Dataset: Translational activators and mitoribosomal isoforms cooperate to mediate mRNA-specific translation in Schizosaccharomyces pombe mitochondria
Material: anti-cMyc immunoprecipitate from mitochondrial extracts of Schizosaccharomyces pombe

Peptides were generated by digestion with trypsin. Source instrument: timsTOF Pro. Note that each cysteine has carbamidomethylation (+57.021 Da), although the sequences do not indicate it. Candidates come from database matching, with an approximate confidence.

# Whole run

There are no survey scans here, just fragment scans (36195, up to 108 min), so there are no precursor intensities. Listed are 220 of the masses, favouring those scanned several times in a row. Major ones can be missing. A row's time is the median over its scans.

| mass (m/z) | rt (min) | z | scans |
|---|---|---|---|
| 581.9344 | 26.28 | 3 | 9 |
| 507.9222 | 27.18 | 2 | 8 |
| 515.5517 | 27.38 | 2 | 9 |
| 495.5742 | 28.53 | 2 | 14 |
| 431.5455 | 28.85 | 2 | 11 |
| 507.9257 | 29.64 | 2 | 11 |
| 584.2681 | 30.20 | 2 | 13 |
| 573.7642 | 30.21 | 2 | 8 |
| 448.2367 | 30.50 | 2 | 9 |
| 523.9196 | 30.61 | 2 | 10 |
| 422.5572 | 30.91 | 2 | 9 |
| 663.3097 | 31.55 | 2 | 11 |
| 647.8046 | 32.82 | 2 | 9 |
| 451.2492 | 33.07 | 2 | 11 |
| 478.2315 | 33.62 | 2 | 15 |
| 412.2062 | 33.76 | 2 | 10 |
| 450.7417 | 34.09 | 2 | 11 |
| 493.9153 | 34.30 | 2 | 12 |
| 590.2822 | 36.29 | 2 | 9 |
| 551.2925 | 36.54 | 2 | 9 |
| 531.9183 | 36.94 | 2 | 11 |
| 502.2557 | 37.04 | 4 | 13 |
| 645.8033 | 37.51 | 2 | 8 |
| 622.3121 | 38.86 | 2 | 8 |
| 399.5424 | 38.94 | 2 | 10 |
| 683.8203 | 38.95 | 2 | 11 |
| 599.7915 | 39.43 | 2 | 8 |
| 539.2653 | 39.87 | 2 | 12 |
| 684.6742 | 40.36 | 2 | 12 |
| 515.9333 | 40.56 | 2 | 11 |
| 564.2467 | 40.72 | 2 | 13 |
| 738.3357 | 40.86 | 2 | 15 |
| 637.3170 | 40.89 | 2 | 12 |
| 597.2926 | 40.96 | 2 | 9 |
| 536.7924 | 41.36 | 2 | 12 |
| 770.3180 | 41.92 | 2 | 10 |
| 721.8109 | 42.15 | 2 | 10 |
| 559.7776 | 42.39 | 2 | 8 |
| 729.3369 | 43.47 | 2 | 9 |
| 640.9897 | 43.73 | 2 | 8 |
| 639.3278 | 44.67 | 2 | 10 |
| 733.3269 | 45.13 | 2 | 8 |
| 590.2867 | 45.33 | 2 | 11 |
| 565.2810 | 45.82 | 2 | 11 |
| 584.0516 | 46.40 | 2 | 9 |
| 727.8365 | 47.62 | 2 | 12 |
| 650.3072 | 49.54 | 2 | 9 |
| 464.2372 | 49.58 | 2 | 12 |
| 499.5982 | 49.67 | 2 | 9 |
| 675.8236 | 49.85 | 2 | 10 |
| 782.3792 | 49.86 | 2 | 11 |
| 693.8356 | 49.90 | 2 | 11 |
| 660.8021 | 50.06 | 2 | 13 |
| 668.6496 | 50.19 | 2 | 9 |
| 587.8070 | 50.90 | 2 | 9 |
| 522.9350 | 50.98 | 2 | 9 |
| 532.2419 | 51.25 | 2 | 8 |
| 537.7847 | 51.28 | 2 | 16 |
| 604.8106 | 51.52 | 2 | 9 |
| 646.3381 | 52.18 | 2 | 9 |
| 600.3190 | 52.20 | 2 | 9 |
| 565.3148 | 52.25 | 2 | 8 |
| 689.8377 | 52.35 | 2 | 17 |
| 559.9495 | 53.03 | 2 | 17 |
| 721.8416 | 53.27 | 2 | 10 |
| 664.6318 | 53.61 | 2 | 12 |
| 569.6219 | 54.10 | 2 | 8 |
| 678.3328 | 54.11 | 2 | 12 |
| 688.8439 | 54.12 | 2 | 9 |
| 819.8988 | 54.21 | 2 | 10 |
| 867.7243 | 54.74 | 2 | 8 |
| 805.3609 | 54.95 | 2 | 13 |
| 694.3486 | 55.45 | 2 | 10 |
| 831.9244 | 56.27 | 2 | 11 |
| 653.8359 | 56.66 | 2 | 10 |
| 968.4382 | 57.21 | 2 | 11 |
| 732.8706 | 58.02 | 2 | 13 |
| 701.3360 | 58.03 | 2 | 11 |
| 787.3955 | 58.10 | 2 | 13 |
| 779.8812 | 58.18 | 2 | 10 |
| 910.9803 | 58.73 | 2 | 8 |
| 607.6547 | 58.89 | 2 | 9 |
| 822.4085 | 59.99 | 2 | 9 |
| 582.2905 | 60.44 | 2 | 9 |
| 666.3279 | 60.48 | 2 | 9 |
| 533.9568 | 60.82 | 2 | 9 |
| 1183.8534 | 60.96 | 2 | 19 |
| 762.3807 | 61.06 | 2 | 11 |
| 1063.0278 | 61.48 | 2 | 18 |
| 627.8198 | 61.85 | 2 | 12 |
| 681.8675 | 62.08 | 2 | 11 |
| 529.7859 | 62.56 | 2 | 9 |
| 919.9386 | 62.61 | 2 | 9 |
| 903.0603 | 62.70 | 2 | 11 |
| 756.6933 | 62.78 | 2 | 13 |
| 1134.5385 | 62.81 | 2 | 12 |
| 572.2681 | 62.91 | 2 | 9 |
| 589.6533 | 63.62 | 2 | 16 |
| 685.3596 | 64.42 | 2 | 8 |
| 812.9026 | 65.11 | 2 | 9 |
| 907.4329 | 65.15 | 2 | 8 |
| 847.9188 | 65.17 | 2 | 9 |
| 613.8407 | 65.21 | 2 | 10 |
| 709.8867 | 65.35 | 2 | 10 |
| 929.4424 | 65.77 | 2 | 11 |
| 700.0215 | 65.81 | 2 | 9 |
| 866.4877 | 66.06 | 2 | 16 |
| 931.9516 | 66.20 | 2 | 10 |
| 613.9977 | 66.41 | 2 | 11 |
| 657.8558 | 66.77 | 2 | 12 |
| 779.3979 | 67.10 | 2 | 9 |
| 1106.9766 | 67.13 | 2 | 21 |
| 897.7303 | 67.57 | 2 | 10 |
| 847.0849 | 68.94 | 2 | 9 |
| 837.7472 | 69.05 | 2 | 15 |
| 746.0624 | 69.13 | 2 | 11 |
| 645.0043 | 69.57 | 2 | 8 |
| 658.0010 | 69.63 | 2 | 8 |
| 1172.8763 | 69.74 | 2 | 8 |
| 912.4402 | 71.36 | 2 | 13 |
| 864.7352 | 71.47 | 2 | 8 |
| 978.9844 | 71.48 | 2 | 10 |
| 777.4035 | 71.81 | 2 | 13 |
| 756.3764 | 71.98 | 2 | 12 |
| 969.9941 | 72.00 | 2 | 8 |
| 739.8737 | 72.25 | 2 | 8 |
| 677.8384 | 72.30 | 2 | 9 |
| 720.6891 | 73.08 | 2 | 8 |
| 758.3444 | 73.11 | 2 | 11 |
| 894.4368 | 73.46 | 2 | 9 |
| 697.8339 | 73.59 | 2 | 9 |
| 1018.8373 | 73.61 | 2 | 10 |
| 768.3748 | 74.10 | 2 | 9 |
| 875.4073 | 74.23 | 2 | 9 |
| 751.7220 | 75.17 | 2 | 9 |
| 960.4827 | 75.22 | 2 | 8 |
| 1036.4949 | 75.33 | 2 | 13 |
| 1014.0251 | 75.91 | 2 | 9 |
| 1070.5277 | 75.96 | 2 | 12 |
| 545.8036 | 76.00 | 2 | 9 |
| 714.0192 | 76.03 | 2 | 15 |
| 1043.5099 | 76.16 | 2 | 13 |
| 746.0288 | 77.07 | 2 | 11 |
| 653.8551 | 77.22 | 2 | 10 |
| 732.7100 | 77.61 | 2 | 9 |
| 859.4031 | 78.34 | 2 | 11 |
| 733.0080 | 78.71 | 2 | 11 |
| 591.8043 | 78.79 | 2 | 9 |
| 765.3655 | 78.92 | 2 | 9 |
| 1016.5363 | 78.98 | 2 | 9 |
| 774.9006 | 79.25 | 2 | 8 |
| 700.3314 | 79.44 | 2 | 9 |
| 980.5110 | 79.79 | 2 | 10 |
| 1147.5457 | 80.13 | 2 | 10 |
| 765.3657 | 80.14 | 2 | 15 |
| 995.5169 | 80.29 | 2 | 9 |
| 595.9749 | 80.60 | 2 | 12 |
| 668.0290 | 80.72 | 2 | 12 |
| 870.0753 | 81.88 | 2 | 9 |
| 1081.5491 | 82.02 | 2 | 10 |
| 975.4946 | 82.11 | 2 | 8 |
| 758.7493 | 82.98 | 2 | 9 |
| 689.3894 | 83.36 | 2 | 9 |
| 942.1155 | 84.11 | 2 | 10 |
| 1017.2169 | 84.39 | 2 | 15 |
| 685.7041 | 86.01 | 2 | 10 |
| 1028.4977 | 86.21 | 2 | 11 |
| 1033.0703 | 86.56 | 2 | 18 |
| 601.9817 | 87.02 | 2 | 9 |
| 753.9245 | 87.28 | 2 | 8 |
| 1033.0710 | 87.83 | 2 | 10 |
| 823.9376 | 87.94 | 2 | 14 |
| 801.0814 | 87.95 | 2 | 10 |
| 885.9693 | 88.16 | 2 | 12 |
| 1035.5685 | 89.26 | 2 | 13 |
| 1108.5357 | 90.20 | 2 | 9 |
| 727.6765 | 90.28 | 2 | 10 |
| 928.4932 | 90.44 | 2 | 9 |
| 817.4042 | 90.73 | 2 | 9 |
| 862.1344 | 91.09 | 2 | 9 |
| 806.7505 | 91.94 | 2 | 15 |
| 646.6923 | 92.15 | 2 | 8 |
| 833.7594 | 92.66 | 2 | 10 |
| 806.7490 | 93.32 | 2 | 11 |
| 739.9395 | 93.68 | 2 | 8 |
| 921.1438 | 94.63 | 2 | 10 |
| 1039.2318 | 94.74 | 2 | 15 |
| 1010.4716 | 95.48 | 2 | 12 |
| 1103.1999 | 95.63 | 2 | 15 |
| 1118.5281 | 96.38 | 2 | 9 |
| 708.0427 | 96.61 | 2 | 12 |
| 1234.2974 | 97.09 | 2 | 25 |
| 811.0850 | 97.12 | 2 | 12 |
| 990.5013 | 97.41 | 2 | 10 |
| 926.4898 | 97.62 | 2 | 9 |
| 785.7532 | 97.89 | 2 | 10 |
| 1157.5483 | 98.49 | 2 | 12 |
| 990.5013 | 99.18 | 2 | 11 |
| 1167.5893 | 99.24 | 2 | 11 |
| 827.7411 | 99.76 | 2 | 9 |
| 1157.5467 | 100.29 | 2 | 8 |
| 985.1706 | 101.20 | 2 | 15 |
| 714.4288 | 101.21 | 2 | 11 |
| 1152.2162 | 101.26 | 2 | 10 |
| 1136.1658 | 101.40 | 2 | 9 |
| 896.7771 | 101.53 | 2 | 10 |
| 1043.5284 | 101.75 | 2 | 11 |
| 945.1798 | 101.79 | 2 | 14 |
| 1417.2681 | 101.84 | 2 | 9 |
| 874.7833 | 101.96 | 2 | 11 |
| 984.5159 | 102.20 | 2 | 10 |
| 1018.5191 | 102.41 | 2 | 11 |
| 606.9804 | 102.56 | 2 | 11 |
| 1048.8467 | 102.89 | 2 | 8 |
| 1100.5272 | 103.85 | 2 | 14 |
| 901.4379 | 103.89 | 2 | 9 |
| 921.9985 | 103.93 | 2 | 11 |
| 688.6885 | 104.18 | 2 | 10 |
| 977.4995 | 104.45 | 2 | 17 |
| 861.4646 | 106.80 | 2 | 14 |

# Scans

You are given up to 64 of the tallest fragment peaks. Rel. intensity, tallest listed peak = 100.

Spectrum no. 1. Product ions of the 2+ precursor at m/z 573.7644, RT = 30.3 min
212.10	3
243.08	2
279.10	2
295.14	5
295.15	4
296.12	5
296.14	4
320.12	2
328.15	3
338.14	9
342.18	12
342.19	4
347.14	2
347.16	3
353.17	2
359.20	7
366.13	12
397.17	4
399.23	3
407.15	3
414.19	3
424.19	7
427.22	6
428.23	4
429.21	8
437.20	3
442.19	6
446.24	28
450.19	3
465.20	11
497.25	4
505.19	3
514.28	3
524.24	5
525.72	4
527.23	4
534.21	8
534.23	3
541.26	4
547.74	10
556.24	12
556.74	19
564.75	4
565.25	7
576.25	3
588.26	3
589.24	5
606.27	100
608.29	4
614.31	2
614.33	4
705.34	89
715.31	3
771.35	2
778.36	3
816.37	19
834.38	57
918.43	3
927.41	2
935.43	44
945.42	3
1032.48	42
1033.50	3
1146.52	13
Call: NPTEVCSPSR
Match confidence: 99%
Not ruled out: n/a
From: Tripeptidyl-peptidase 2 homolog (tpp2, Q9UT05)
Annotation: b2 (212.10) | b3-H2O (295.14) | b3-NH3 (296.12) | int(PTE) (328.15) | y3-NH3 (342.18) | int(VCS) (347.14) | y6 2+ (353.17) | y3 (359.20) | b4-H2O (424.19) | int(PTEV) (427.22) | y4-NH3 (429.21) | b4 (442.19) | y4 (446.24) | b5-NH3 (524.24) | b5 (541.26) | p-H2O 2+ (564.75) | p-NH3 2+ (565.25) | y5-H2O (588.26) | y5-NH3 (589.24) | y5 (606.27) | y6 (705.34) | y7-H2O (816.37) | y7 (834.38) | y8 (935.43) | y9 (1032.48) | p (1146.52)

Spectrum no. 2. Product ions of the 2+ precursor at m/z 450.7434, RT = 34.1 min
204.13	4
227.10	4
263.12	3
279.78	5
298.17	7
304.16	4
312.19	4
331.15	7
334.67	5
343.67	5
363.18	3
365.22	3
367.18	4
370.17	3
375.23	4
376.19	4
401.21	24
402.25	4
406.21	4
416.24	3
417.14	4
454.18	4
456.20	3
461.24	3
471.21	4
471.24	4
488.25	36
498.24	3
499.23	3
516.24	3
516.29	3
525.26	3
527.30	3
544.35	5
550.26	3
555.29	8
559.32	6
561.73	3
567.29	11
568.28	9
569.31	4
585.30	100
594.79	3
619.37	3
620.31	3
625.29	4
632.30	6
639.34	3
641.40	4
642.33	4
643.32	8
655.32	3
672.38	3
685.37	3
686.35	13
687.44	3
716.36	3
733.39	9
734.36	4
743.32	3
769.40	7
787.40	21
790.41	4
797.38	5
Call: LTTPSPER
Match confidence: 99%
Not ruled out: n/a
From: Assembly factor cbp4 (cbp4, Q9USV6)
Annotation: int(PE) (227.10) | y2 (304.16) | y6-H2O 2+ (334.67) | y6 2+ (343.67) | y3 (401.21) | y4 (488.25) | y5-H2O (567.29) | y5-NH3 (568.28) | y5 (585.30) | y6 (686.35) | y7 (787.40)

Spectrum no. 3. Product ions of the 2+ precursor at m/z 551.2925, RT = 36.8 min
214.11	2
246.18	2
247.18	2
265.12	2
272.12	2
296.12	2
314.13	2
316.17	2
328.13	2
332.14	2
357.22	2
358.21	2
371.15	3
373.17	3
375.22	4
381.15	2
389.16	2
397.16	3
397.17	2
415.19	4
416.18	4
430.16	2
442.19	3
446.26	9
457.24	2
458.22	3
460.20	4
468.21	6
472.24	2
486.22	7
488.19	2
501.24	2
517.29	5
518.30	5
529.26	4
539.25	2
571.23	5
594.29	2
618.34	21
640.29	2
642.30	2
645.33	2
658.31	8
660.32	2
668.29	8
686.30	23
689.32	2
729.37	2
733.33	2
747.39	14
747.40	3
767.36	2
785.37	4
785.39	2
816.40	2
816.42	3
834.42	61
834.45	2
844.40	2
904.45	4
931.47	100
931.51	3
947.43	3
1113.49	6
Call: AVPSETAAEVK
Match confidence: 99%
Not ruled out: n/a
From: ATP synthase subunit H, mitochondrial (atp14, O59673)
Annotation: y2 (246.18) | int(AAE) (272.12) | y3-H2O (357.22) | int(ETAA) (373.17) | y3 (375.22) | y4 (446.26) | y9-H2O 2+ (457.24) | int(PSETA) (486.22) | y5 (517.29) | y6 (618.34) | y7-H2O (729.37) | y7 (747.39) | y8-H2O (816.40) | y8 (834.42) | y9 (931.47)

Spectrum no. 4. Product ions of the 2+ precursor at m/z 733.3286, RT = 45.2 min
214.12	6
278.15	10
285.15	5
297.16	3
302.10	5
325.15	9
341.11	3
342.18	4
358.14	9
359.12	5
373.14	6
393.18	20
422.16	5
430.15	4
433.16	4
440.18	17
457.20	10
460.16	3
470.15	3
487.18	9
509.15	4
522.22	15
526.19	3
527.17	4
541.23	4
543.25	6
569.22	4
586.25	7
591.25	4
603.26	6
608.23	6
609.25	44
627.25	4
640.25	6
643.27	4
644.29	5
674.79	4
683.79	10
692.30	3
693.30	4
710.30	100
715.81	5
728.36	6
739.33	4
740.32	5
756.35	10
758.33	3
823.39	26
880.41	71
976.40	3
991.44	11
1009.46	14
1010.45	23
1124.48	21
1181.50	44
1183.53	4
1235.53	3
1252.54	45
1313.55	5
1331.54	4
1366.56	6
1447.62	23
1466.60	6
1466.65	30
Call: VNAGDEGITSEDMK
Match confidence: 99%
Not ruled out: n/a
From: Iron-sulfur cluster biogenesis chaperone, mitochondrial (ssc1, P22774)
Annotation: b2 (214.12) | y2 (278.15) | b3 (285.15) | int(GDE) (302.10) | b4-NH3 (325.15) | b4 (342.18) | int(NAGD) (358.14) | int(GDEG) (359.12) | int(AGDE) (373.14) | y3 (393.18) | int(TSED) (433.16) | b5-NH3 (440.18) | b5 (457.20) | y4 (522.22) | b6-NH3 (569.22) | b6 (586.25) | y11 2+ (591.25) | y5 (609.25) | b7 (643.27) | y13-H2O 2+ (674.79) | y13 2+ (683.79) | y6-H2O (692.30) | y6 (710.30) | a8 (728.36) | b8-NH3 (739.33) | b8 (756.35) | y7 (823.39) | y8 (880.41) | y9-H2O (991.44) | y9 (1009.46) | y10 (1124.48) | y11 (1181.50) | y12 (1252.54) | y13 (1366.56)

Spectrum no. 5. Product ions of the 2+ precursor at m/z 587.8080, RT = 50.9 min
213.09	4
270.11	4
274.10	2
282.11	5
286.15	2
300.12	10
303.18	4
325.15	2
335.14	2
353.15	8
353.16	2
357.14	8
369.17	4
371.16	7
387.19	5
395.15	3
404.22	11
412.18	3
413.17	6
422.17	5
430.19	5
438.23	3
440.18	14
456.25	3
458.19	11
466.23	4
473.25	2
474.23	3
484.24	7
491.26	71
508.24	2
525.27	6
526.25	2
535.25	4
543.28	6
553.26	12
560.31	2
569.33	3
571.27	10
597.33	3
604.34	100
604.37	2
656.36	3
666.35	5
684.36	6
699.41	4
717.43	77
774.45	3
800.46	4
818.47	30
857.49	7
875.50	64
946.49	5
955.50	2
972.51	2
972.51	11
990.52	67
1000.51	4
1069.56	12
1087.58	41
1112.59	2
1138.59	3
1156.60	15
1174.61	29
Call: SPDGTLLSTAGR
Match confidence: 99%
Not ruled out: n/a
From: Protein disulfide-isomerase C17H9.14c (SPAC17H9.14c, O13811)
Annotation: int(PD) (213.09) | int(PDG) (270.11) | int(DGT) (274.10) | b3-H2O (282.11) | y3-NH3 (286.15) | b3 (300.12) | y3 (303.18) | b4 (357.14) | int(PDGT) (371.16) | y4 (404.22) | a5 (430.19) | b5-H2O (440.18) | b5 (458.19) | y5-H2O (473.25) | y5-NH3 (474.23) | int(PDGTL) (484.24) | y5 (491.26) | a6 (543.28) | b6-H2O (553.26) | b6 (571.27) | int(PDGTLL) (597.33) | y6 (604.34) | a7 (656.36) | b7-H2O (666.35) | b7 (684.36) | y7-H2O (699.41) | y7 (717.43) | y8-H2O (800.46) | y8 (818.47) | y9-H2O (857.49) | y9 (875.50) | y10-H2O (972.51) | y10 (990.52) | y11-H2O (1069.56) | y11 (1087.58) | p (1174.61)

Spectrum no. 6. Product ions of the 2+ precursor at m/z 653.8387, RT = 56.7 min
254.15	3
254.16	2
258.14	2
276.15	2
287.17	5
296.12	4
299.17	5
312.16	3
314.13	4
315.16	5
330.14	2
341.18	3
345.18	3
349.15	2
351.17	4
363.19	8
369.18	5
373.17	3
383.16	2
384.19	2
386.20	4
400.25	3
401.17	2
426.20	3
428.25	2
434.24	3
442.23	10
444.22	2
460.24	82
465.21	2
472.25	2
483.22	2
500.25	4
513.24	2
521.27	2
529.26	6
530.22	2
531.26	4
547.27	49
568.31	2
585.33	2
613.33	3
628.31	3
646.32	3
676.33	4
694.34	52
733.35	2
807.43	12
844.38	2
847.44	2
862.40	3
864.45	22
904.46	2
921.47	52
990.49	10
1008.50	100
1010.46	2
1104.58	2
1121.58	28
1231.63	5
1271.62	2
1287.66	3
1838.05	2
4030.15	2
Call: GQISGGIFSPSEK
Match confidence: 99%
Not ruled out: n/a
From: Cytochrome c oxidase polypeptide 5, mitochondrial (cox5, O74988)
Annotation: y2-H2O (258.14) | y2 (276.15) | int(PSE-H2O) (296.12) | b3 (299.17) | int(PSE) (314.13) | int(ISGG) (315.16) | y3-H2O (345.18) | y3 (363.19) | b4-NH3 (369.18) | b4 (386.20) | int(SPSE) (401.17) | b5-NH3 (426.20) | y4-H2O (442.23) | y4 (460.24) | a6 (472.25) | b6-NH3 (483.22) | b6 (500.25) | y5-H2O (529.26) | y5 (547.27) | a7 (585.33) | b7 (613.33) | y6-H2O (676.33) | y6 (694.34) | y7 (807.43) | b9 (847.44) | y8 (864.45) | y9 (921.47) | y10-H2O (990.49) | y10 (1008.50) | y11 (1121.58) | y12-H2O (1231.63)

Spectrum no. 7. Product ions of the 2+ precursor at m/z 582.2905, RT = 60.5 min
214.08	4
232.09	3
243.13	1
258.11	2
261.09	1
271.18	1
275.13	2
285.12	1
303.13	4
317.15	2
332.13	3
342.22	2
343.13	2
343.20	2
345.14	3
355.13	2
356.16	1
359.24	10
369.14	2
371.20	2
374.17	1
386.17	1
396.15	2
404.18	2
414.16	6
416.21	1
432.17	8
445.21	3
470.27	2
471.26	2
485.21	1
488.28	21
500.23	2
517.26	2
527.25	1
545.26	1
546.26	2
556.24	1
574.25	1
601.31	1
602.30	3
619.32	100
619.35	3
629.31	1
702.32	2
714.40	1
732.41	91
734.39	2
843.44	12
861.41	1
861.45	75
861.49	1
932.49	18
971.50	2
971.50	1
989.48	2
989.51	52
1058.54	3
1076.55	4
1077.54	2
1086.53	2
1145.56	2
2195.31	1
Call: SSGAEIMEAIR
Match confidence: 99%
Not ruled out: n/a
From: ATP synthase subunit alpha, mitochondrial (atp1, P24487)
Annotation: b3-H2O (214.08) | b3 (232.09) | int(EI) (243.13) | int(GAE) (258.11) | int(ME) (261.09) | y2-NH3 (271.18) | a4 (275.13) | b4-H2O (285.12) | b4 (303.13) | int(MEA) (332.13) | y3-NH3 (342.22) | int(SGAE) (345.14) | int(EIM-H2O) (356.16) | y3 (359.24) | int(GAEI) (371.20) | int(EIM) (374.17) | a5 (404.18) | b5-H2O (414.16) | b5 (432.17) | int(AEIM) (445.21) | y4-H2O (470.27) | y4-NH3 (471.26) | y4 (488.28) | a6 (517.26) | b6-H2O (527.25) | b6 (545.26) | y5-H2O (601.31) | y5-NH3 (602.30) | y5 (619.32) | y6-H2O (714.40) | y6 (732.41) | y7-H2O (843.44) | y7 (861.45) | y8 (932.49) | y9-H2O (971.50) | y9 (989.51) | y10-H2O (1058.54) | y10 (1076.55)

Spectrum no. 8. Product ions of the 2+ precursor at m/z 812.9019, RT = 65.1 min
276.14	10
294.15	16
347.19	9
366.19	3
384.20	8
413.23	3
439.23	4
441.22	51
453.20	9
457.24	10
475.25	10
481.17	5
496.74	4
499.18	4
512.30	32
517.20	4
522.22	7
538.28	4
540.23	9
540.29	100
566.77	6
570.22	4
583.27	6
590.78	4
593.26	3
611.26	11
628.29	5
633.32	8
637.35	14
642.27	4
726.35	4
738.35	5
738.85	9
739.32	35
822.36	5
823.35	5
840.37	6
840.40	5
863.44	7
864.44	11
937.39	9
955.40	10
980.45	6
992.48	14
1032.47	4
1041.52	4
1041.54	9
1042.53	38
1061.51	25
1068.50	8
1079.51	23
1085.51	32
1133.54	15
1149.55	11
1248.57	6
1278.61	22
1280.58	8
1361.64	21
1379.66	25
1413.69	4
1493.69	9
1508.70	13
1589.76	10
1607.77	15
Call: GVHFVPPEESAQTNI
Match confidence: 99%
Not ruled out: n/a
From: CBP3-like protein (cbp3, Q9USK6)
Annotation: b3-H2O (276.14) | b3 (294.15) | y3 (347.19) | int(VHF) (384.20) | b4 (441.22) | int(PPEE) (453.20) | y4-H2O (457.24) | y4 (475.25) | b9 2+ (496.74) | a5 (512.30) | int(PPEES) (540.23) | b5 (540.29) | b11-H2O 2+ (566.77) | int(PPEESA) (611.26) | y6 (633.32) | b6 (637.35) | int(PEESAQ) (642.27) | y13-NH3 2+ (726.35) | b14-H2O 2+ (738.35) | b14-NH3 2+ (738.85) | b8 (863.44) | b9 (992.48) | b10-H2O (1061.51) | y10-NH3 (1068.50) | b10 (1079.51) | y10 (1085.51) | b12 (1278.61) | b13-H2O (1361.64) | b13 (1379.66) | b14 (1493.69)

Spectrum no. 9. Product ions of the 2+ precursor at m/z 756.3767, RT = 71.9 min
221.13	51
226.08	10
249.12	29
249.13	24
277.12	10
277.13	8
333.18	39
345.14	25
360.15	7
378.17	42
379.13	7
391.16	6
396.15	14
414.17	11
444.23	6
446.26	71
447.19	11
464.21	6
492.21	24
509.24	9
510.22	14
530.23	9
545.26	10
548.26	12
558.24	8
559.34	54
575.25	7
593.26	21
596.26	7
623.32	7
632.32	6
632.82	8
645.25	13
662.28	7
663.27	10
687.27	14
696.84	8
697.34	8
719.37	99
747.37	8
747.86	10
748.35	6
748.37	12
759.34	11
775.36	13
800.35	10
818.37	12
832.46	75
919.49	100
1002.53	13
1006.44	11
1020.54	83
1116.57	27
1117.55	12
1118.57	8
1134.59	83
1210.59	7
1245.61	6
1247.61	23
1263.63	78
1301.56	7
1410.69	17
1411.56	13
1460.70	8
Call: TFENTSLCILGEK
Match confidence: 99%
Not ruled out: n/a
From: ATP synthase subunit gamma, mitochondrial (atp3, O74754)
Annotation: a2 (221.13) | b2 (249.12) | int(FE) (277.12) | y3 (333.18) | int(ENT) (345.14) | b3-H2O (360.15) | b3 (378.17) | int(FEN) (391.16) | int(CILG) (444.23) | y4 (446.26) | a4 (464.21) | b4 (492.21) | y5 (559.34) | b5-H2O (575.25) | b5 (593.26) | y11-H2O 2+ (623.32) | y11 2+ (632.32) | y11 2+ iso1 (632.82) | b6-H2O (662.28) | b6-NH3 (663.27) | y12-H2O 2+ (696.84) | y12-NH3 2+ (697.34) | y6 (719.37) | p-H2O 2+ (747.37) | p-NH3 2+ (747.86) | p-NH3 2+ iso1 (748.37) | b7-H2O (775.36) | y7 (832.46) | y8 (919.49) | y9-H2O (1002.53) | y9 (1020.54) | y10-H2O (1116.57) | y10-NH3 (1117.55) | y10 (1134.59) | y11-H2O (1245.61) | y11 (1263.63) | y12 (1410.69)

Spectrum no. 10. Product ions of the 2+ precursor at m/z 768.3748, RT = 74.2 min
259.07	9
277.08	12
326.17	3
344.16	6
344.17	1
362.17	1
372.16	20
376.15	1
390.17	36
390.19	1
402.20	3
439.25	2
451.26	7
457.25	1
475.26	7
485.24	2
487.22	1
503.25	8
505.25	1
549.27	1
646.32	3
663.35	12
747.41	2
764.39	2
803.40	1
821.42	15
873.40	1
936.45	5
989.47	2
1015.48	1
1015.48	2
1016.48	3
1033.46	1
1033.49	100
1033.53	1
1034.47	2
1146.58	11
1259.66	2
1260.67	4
Call: EM(+15.99)LLPDGTPDYLR
Match confidence: 99%
Not ruled out: n/a
From: Threonine dehydratase, mitochondrial (SPBC1677.03c, O94634)
Annotation: b2-H2O (259.07) | b2 (277.08) | b3-CH4SO (326.17) | a3 (362.17) | b3-H2O (372.16) | int(PDY) (376.15) | b3 (390.17) | y7-H2O 2+ (402.20) | b4-CH4SO (439.25) | y3 (451.26) | a4 (475.26) | b4-H2O (485.24) | b4 (503.25) | y4-NH3 (549.27) | y5-NH3 (646.32) | y5 (663.35) | y6 (764.39) | y7-H2O (803.40) | y7 (821.42) | b8 (873.40) | y8 (936.45) | y9-H2O (1015.48) | y9-NH3 (1016.48) | y9 (1033.49) | y10 (1146.58) | y11 (1259.66)

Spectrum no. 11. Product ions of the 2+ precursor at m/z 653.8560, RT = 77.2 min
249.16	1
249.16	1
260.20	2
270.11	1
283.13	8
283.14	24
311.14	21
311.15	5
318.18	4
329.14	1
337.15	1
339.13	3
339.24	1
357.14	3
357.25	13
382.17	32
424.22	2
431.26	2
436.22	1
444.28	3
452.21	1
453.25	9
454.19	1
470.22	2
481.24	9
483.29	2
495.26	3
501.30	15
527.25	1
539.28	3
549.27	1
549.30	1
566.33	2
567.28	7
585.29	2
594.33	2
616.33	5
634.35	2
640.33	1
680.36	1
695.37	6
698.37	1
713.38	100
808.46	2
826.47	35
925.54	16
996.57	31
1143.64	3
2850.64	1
Call: YFAVIPDGSPLK
Match confidence: 99%
Not ruled out: n/a
From: Cytochrome b-c1 complex subunit 2, mitochondrial (qcr2, P78761)
Annotation: y2 (260.20) | int(PDG) (270.11) | a2 (283.14) | b2 (311.14) | int(FAV) (318.18) | int(PDGS) (357.14) | y3 (357.25) | b3 (382.17) | int(FAVI) (431.26) | y4 (444.28) | a4 (453.25) | int(PDGSP) (454.19) | b4 (481.24) | y5-H2O (483.29) | y5 (501.30) | a5 (566.33) | int(PDGSPL) (567.28) | b5 (594.33) | y6 (616.33) | y7-H2O (695.37) | y7 (713.38) | y8-H2O (808.46) | y8 (826.47) | y9 (925.54) | y10 (996.57) | y11 (1143.64)

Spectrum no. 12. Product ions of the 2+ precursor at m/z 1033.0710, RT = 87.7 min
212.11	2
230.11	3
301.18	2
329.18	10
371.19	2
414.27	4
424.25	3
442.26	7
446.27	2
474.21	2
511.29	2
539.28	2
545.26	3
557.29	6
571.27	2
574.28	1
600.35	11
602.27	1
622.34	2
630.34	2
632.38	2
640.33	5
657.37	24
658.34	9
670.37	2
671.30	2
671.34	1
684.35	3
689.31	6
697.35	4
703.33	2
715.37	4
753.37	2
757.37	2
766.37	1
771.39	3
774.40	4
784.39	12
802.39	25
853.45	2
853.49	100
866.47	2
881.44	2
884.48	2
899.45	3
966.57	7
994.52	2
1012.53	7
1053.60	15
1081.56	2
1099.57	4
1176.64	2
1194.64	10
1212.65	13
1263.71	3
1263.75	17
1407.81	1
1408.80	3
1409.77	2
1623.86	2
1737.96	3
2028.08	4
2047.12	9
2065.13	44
Call: GTAVIDTGSPISIPVGPGTLGR
Match confidence: 99%
Not ruled out: n/a
From: ATP synthase subunit beta, mitochondrial (atp2, P22068)
Annotation: b3 (230.11) | b4 (329.18) | a5 (414.27) | b5-H2O (424.25) | b5 (442.26) | y4 (446.27) | b6-H2O (539.28) | b6 (557.29) | y6 (600.35) | a7 (630.34) | y13 2+ (632.38) | b7-H2O (640.33) | y7 (657.37) | b7 (658.34) | b8-H2O (697.35) | b8 (715.37) | a9 (774.40) | b9-H2O (784.39) | b9 (802.39) | y9 (853.49) | b10-H2O (881.44) | b10 (899.45) | y10 (966.57) | b11-H2O (994.52) | b11 (1012.53) | y11 (1053.60) | b12-H2O (1081.56) | b12 (1099.57) | b13-H2O (1194.64) | b13 (1212.65) | y13 (1263.75) | y15 (1407.81) | y17 (1623.86) | p (2065.13)

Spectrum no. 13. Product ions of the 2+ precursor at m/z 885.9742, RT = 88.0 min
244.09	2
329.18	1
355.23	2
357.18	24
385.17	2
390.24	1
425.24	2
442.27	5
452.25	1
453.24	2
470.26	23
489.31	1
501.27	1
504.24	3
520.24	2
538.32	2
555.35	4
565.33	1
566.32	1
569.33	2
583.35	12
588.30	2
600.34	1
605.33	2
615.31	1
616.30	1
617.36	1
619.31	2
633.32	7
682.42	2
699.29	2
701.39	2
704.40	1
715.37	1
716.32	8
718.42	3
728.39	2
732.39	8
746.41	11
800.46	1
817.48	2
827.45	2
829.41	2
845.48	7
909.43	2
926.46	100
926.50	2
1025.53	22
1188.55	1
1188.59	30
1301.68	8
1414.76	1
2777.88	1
Call: LDQLIYVPLPDEEAR
Match confidence: 99%
Not ruled out: n/a
From: Cell division cycle protein 48 (cdc48, Q9P3A7)
Annotation: int(DQ) (244.09) | a3 (329.18) | int(QLI) (355.23) | b3 (357.18) | int(LIY) (390.24) | a4 (442.27) | b4-H2O (452.25) | b4-NH3 (453.24) | b4 (470.26) | int(LIYV) (489.31) | y4 (504.24) | a5 (555.35) | b5-H2O (565.33) | b5-NH3 (566.32) | b5 (583.35) | y6-NH3 (699.29) | y6 (716.32) | a6 (718.42) | b6 (746.41) | a7 (817.48) | y7 (829.41) | b7 (845.48) | y8-NH3 (909.43) | y8 (926.46) | y9 (1025.53) | y10 (1188.59) | y11 (1301.68) | y12 (1414.76)

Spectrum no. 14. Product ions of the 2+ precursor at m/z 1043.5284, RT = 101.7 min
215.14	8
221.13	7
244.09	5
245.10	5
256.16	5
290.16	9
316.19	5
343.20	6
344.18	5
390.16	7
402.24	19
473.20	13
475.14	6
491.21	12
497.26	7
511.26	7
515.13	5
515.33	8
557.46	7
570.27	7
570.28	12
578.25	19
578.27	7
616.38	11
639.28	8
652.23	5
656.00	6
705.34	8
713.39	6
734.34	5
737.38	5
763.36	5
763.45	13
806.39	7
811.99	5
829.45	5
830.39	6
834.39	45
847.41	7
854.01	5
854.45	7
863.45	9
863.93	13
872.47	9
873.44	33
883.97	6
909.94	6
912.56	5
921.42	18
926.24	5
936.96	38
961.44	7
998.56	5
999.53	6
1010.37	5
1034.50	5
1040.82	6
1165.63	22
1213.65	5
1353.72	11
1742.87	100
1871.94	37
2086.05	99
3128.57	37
Call: TLEPEYTSPASFFTILNR
Match confidence: 99%
Not ruled out: n/a
From: Protein sey1 (sey1, Q9UTE0)
Annotation: b2 (215.14) | a3 (316.19) | b3 (344.18) | int(PEY) (390.16) | y3 (402.24) | int(PEYT) (491.21) | y4 (515.33) | b5 (570.27) | int(PEYTS) (578.25) | y5 (616.38) | y6 (763.45) | a7 (806.39) | b7 (834.39) | b8 (921.42) | y10 (1165.63) | y12 (1353.72) | y15 (1742.87) | p (2086.05)

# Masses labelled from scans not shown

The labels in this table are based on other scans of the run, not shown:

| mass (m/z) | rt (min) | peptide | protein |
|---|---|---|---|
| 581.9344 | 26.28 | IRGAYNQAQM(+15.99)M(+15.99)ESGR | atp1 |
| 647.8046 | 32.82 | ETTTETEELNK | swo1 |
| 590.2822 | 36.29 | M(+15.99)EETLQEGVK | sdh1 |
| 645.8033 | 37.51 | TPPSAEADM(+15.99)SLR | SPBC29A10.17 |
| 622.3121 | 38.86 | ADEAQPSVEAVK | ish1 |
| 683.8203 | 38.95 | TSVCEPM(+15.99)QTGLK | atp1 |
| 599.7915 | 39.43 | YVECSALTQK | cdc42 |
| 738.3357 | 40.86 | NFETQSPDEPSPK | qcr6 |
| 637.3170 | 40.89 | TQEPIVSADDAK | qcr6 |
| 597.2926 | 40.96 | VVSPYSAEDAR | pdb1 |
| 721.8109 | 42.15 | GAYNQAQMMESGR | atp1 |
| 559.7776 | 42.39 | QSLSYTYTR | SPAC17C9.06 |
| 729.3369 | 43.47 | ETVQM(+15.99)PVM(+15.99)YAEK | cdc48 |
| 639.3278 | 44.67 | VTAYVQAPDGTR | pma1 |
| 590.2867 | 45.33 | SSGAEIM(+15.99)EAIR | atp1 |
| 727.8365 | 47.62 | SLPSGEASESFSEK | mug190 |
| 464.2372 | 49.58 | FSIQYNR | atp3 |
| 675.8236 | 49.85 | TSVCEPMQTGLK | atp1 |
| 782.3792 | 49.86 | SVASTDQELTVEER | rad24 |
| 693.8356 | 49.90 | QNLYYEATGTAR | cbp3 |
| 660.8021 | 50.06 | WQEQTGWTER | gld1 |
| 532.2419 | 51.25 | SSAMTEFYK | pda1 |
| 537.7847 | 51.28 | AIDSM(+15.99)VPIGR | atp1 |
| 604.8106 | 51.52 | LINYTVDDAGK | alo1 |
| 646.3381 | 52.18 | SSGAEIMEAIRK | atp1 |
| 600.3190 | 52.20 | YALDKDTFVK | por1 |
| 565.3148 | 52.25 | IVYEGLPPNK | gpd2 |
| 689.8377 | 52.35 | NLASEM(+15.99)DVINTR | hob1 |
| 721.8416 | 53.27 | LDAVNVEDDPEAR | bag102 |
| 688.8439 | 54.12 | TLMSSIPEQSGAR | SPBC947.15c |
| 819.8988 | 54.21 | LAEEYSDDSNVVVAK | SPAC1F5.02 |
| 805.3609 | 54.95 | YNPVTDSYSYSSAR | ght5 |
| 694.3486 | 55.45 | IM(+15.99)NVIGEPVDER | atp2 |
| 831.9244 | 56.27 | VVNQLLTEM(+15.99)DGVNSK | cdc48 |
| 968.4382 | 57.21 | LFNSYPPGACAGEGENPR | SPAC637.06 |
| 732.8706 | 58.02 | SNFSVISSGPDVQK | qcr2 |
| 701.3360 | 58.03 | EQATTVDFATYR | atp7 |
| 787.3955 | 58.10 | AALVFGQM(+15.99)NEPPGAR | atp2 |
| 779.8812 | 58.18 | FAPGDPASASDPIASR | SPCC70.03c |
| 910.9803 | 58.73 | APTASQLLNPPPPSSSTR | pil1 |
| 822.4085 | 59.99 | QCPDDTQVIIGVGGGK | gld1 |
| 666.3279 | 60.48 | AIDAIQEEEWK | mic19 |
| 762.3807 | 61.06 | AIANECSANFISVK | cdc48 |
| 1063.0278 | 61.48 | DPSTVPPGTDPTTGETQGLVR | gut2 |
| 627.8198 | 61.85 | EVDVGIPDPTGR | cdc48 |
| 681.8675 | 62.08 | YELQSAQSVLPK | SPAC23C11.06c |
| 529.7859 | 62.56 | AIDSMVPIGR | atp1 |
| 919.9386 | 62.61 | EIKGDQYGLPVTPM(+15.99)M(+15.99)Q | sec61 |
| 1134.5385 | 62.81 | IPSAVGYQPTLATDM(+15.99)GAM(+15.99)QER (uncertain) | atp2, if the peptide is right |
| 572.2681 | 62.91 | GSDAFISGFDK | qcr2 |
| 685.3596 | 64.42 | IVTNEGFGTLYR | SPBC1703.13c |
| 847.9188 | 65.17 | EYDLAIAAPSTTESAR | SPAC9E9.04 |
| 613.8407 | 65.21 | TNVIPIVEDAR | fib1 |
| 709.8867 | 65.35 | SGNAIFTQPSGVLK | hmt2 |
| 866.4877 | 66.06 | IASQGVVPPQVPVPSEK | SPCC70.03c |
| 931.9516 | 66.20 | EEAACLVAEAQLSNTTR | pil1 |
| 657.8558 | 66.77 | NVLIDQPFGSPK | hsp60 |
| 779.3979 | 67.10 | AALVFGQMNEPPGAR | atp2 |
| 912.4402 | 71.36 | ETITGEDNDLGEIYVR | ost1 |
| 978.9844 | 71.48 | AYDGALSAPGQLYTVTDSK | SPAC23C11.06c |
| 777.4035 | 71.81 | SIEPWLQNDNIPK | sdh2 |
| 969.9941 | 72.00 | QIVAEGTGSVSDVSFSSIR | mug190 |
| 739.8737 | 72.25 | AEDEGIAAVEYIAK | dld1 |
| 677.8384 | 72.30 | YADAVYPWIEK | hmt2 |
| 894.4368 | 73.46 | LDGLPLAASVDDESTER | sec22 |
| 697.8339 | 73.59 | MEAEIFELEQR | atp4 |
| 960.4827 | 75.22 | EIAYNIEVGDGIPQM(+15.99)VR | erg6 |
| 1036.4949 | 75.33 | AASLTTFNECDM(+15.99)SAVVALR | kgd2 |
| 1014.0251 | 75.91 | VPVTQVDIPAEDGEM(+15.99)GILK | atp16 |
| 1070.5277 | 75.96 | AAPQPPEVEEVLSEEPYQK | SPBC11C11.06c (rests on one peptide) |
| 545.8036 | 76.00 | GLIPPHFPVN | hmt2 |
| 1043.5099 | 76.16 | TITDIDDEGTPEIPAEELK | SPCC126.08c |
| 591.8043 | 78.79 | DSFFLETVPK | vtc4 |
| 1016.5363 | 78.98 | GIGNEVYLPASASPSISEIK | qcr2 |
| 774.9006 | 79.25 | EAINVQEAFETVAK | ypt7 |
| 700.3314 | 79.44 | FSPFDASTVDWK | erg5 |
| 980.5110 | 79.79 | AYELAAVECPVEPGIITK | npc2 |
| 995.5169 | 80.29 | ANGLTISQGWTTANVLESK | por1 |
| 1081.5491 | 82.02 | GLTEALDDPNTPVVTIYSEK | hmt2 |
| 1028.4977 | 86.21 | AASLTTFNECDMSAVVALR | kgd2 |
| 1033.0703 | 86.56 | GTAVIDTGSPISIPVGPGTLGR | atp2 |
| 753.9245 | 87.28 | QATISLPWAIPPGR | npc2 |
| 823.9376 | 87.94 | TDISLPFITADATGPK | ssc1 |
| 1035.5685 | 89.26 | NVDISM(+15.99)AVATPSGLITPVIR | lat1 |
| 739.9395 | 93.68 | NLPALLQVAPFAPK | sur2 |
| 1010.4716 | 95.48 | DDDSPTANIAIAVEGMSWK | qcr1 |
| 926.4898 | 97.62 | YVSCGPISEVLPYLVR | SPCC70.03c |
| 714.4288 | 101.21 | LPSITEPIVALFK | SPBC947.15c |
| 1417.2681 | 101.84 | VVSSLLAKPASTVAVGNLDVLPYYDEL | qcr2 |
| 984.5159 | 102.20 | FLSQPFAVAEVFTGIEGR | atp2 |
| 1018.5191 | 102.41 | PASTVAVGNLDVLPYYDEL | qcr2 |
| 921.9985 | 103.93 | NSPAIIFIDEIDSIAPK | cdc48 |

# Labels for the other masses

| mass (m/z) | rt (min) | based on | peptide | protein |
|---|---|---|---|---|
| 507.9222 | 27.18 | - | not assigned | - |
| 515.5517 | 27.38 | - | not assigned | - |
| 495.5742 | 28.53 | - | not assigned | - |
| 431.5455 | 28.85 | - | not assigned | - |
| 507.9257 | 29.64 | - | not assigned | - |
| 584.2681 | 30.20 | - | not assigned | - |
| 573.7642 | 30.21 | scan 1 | NPTEVCSPSR | tpp2 |
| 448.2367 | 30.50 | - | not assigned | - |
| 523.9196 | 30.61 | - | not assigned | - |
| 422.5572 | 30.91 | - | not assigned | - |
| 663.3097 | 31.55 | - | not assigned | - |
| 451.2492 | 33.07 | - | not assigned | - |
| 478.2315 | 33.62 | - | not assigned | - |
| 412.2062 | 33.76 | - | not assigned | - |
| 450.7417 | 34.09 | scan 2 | LTTPSPER | cbp4 |
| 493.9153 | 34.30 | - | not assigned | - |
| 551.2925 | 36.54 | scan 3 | AVPSETAAEVK | atp14 |
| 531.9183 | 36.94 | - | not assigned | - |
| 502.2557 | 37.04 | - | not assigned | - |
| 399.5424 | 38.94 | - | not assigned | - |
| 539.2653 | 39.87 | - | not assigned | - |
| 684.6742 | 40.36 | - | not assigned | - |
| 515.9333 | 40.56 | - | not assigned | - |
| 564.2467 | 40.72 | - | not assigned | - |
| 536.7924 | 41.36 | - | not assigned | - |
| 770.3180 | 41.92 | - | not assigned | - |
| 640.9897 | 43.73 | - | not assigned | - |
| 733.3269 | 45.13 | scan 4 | VNAGDEGITSEDMK | ssc1 |
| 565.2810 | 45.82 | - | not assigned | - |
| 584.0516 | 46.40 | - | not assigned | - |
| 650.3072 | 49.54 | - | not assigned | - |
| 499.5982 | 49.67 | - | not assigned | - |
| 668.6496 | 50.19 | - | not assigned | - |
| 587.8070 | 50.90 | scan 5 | SPDGTLLSTAGR | SPAC17H9.14c |
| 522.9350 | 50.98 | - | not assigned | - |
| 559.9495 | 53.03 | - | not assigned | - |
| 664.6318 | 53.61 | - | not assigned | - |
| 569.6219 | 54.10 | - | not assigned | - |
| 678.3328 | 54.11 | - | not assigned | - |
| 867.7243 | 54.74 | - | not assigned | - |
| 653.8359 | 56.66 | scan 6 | GQISGGIFSPSEK | cox5 |
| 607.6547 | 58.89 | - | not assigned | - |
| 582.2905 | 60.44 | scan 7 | SSGAEIMEAIR | atp1 |
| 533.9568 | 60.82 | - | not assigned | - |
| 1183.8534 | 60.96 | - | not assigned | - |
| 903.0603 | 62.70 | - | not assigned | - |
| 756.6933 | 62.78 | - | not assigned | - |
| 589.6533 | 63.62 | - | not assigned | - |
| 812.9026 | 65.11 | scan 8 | GVHFVPPEESAQTNI | cbp3 |
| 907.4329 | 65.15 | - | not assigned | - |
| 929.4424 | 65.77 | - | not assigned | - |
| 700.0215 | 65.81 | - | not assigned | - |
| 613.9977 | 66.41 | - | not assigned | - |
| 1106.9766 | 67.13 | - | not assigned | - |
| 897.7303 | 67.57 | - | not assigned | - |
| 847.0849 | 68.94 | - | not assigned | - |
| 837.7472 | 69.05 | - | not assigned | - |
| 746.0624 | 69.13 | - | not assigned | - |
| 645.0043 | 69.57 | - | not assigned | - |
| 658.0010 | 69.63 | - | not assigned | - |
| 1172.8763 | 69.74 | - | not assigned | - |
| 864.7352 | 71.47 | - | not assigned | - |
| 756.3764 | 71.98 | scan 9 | TFENTSLCILGEK | atp3 |
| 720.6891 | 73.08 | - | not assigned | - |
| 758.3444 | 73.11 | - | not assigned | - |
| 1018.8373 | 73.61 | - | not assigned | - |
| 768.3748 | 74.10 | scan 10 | EM(+15.99)LLPDGTPDYLR | SPBC1677.03c |
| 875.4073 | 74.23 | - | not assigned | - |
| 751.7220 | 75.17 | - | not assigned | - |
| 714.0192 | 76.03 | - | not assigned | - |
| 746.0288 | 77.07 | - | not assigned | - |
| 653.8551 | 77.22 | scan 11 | YFAVIPDGSPLK | qcr2 |
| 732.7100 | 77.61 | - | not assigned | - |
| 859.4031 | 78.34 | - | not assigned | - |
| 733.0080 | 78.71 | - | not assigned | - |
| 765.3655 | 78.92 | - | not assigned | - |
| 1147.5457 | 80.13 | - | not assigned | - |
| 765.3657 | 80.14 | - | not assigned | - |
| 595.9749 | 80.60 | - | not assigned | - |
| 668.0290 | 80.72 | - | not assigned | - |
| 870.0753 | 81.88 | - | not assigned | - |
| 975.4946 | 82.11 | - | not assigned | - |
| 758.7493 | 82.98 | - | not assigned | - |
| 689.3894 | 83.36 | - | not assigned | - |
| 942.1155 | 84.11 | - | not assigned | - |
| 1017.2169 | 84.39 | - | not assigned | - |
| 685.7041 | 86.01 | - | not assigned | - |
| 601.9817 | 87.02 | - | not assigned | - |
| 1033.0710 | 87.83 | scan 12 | GTAVIDTGSPISIPVGPGTLGR | atp2 |
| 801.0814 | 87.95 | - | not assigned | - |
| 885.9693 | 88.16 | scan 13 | LDQLIYVPLPDEEAR | cdc48 |
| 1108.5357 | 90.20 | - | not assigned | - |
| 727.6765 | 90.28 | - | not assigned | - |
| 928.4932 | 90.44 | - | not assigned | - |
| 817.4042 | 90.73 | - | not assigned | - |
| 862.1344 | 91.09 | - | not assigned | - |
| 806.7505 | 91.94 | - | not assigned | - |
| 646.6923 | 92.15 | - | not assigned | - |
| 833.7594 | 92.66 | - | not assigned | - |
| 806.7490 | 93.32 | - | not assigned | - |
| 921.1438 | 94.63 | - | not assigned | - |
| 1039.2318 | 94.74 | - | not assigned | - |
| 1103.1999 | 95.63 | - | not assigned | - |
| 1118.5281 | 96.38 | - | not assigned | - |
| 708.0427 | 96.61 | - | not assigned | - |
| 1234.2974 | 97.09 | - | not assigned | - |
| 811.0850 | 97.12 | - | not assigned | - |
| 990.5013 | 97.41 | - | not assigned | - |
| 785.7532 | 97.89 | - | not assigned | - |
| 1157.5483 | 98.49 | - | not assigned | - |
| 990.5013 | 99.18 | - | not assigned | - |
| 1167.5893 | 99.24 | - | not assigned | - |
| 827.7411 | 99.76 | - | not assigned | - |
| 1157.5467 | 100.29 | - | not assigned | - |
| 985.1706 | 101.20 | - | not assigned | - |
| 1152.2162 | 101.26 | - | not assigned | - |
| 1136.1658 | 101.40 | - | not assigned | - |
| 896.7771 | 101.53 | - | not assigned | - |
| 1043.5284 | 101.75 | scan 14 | TLEPEYTSPASFFTILNR | sey1 |
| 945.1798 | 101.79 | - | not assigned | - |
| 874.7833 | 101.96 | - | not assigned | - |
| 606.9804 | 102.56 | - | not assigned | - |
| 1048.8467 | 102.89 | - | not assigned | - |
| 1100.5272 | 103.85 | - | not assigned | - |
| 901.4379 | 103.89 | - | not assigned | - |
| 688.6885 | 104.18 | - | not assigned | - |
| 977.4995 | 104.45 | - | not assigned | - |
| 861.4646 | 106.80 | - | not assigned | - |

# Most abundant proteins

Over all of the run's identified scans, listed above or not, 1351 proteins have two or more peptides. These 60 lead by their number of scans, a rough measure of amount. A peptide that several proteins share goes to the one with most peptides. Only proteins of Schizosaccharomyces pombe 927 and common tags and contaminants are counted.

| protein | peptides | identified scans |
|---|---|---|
| ATP synthase subunit alpha, mitochondrial (atp1, P24487) | 33 | 547 |
| ATP synthase subunit beta, mitochondrial (atp2, P22068) | 29 | 406 |
| Cytochrome b-c1 complex subunit 2, mitochondrial (qcr2, P78761) | 26 | 312 |
| Cell division cycle protein 48 (cdc48, Q9P3A7) | 34 | 230 |
| ADP,ATP carrier protein (anc1, Q09188) | 19 | 216 |
| Iron-sulfur cluster biogenesis chaperone, mitochondrial (ssc1, P22774) | 34 | 204 |
| Heat shock protein 60, mitochondrial (hsp60, Q09864) | 32 | 194 |
| Glycerol dehydrogenase 1 (gld1, O13702) | 14 | 158 |
| Plasma membrane ATPase 1 (pma1, P09627) | 25 | 151 |
| Probable isocitrate dehydrogenase [NADP], mitochondrial (idp1, O14254) | 26 | 136 |
| Probable mitochondrial-processing peptidase subunit beta (qcr1, Q9P7X1) | 18 | 130 |
| Sulfide:quinone oxidoreductase, mitochondrial (hmt2, O94284) | 19 | 128 |
| Non-selective voltage-gated ion channel (por1, Q9P544) | 11 | 127 |
| Probable proline dehydrogenase, mitochondrial (SPCC70.03c, O74524) | 22 | 126 |
| Stress response protein ish1 (ish1, Q9Y7X6) | 28 | 121 |
| Probable succinate dehydrogenase [ubiquinone] flavoprotein subunit, mitochondrial (sdh1, Q9UTJ7) | 21 | 114 |
| Endoplasmic reticulum chaperone BiP (bip1, P36604) | 30 | 109 |
| Glycerol-3-phosphate dehydrogenase, mitochondrial (gut2, O14400) | 24 | 109 |
| SAM50-like protein SPAC17C9.06 (SPAC17C9.06, Q10478) | 18 | 107 |
| 2-oxoglutarate dehydrogenase, mitochondrial (kgd1, O74378) | 24 | 105 |
| Probable NADH-ubiquinone oxidoreductase C947.15c, mitochondrial (SPBC947.15c, O43090) | 22 | 105 |
| Threonine dehydratase, mitochondrial (SPBC1677.03c, O94634) | 20 | 99 |
| Endoplasmic reticulum transmembrane helix translocase (cta4, O14072) | 35 | 97 |
| Dihydrolipoyl dehydrogenase, mitochondrial (dld1, O00087) | 21 | 96 |
| Probable dihydrolipoyllysine-residue succinyltransferase component of 2-oxoglutarate dehydrogenase complex, mitochondrial (kgd2, O94681) | 16 | 95 |
| ATP synthase subunit 4, mitochondrial (atp4, O94373) | 12 | 92 |
| Uncharacterized protein C23C11.06c (SPAC23C11.06c, O13912) | 12 | 91 |
| Protein sey1 (sey1, Q9UTE0) | 29 | 87 |
| Protein lsd90 (lsd90, A9ZLL8) | 24 | 81 |
| Uncharacterized protein C962.01 (SPCC962.01, O14065) | 28 | 79 |
| Probable NADH-ubiquinone oxidoreductase C3A11.07, mitochondrial (SPAC3A11.07, O14121) | 22 | 79 |
| C-22 sterol desaturase ERG5 (erg5, O13820) | 23 | 78 |
| Probable mitochondrial phosphate carrier protein (SPBC1703.13c, Q9P7V8) | 11 | 78 |
| rRNA 2'-O-methyltransferase fibrillarin (fib1, P35551) | 12 | 77 |
| ATP synthase subunit delta, mitochondrial (atp16, Q9P6R6) | 6 | 76 |
| MICOS complex subunit mic60 (mic60, O59725) | 26 | 73 |
| Squalene synthase (erg9, P36596) | 17 | 73 |
| Succinate dehydrogenase [ubiquinone] iron-sulfur subunit, mitochondrial (sdh2, P21911) | 13 | 72 |
| Squalene epoxidase erg1 (erg1, Q9C1W3) | 13 | 72 |
| Dolichyl-diphosphooligosaccharide--protein glycosyltransferase subunit 1 (ost1, Q10176) | 11 | 72 |
| Serine hydroxymethyltransferase, mitochondrial (shm2, Q10104) | 19 | 71 |
| Protein disulfide-isomerase C17H9.14c (SPAC17H9.14c, O13811) | 18 | 71 |
| Probable sphingolipid long chain base-responsive protein pil1 (pil1, O74960) | 12 | 71 |
| Probable citrate synthase, mitochondrial (cit1, Q10306) | 13 | 70 |
| ATP synthase subunit d, mitochondrial (atp7, O94390) | 15 | 69 |
| ATP synthase subunit gamma, mitochondrial (atp3, O74754) | 10 | 69 |
| Meiotically up-regulated gene 190 protein (mug190, Q9USG8) | 25 | 68 |
| Tripeptidyl-peptidase 2 homolog (tpp2, Q9UT05) | 24 | 68 |
| Dihydrolipoyllysine-residue acetyltransferase component of pyruvate dehydrogenase complex, mitochondrial (lat1, O59816) | 15 | 68 |
| Pyruvate dehydrogenase E1 component subunit beta, mitochondrial (pdb1, Q09171) | 13 | 68 |
| ATP-binding cassette transporter abc4 (abc4, Q9P7V2) | 24 | 67 |
| Probable electron transfer flavoprotein-ubiquinone oxidoreductase, mitochondrial (SPAC20G8.04c, P87111) | 16 | 67 |
| Pyruvate dehydrogenase E1 component subunit alpha, mitochondrial (pda1, Q10489) | 21 | 66 |
| Heat shock protein 90 homolog (swo1, P41887) | 21 | 64 |
| Probable cysteine desulfurase, mitochondrial (SPBC21D10.11c, O74351) | 13 | 64 |
| ATP-binding cassette transporter abc2 (abc2, Q10185) | 26 | 63 |
| Uncharacterized J domain-containing protein C63.03 (SPCC63.03, Q9Y7T0) | 20 | 63 |
| C-1-tetrahydrofolate synthase, mitochondrial (ade9, O43007) | 25 | 61 |
| Cytochrome c1, heme protein, mitochondrial (cyt1, O59680) | 5 | 61 |
| Heat shock protein 78, mitochondrial (hsp78, O74402) | 28 | 60 |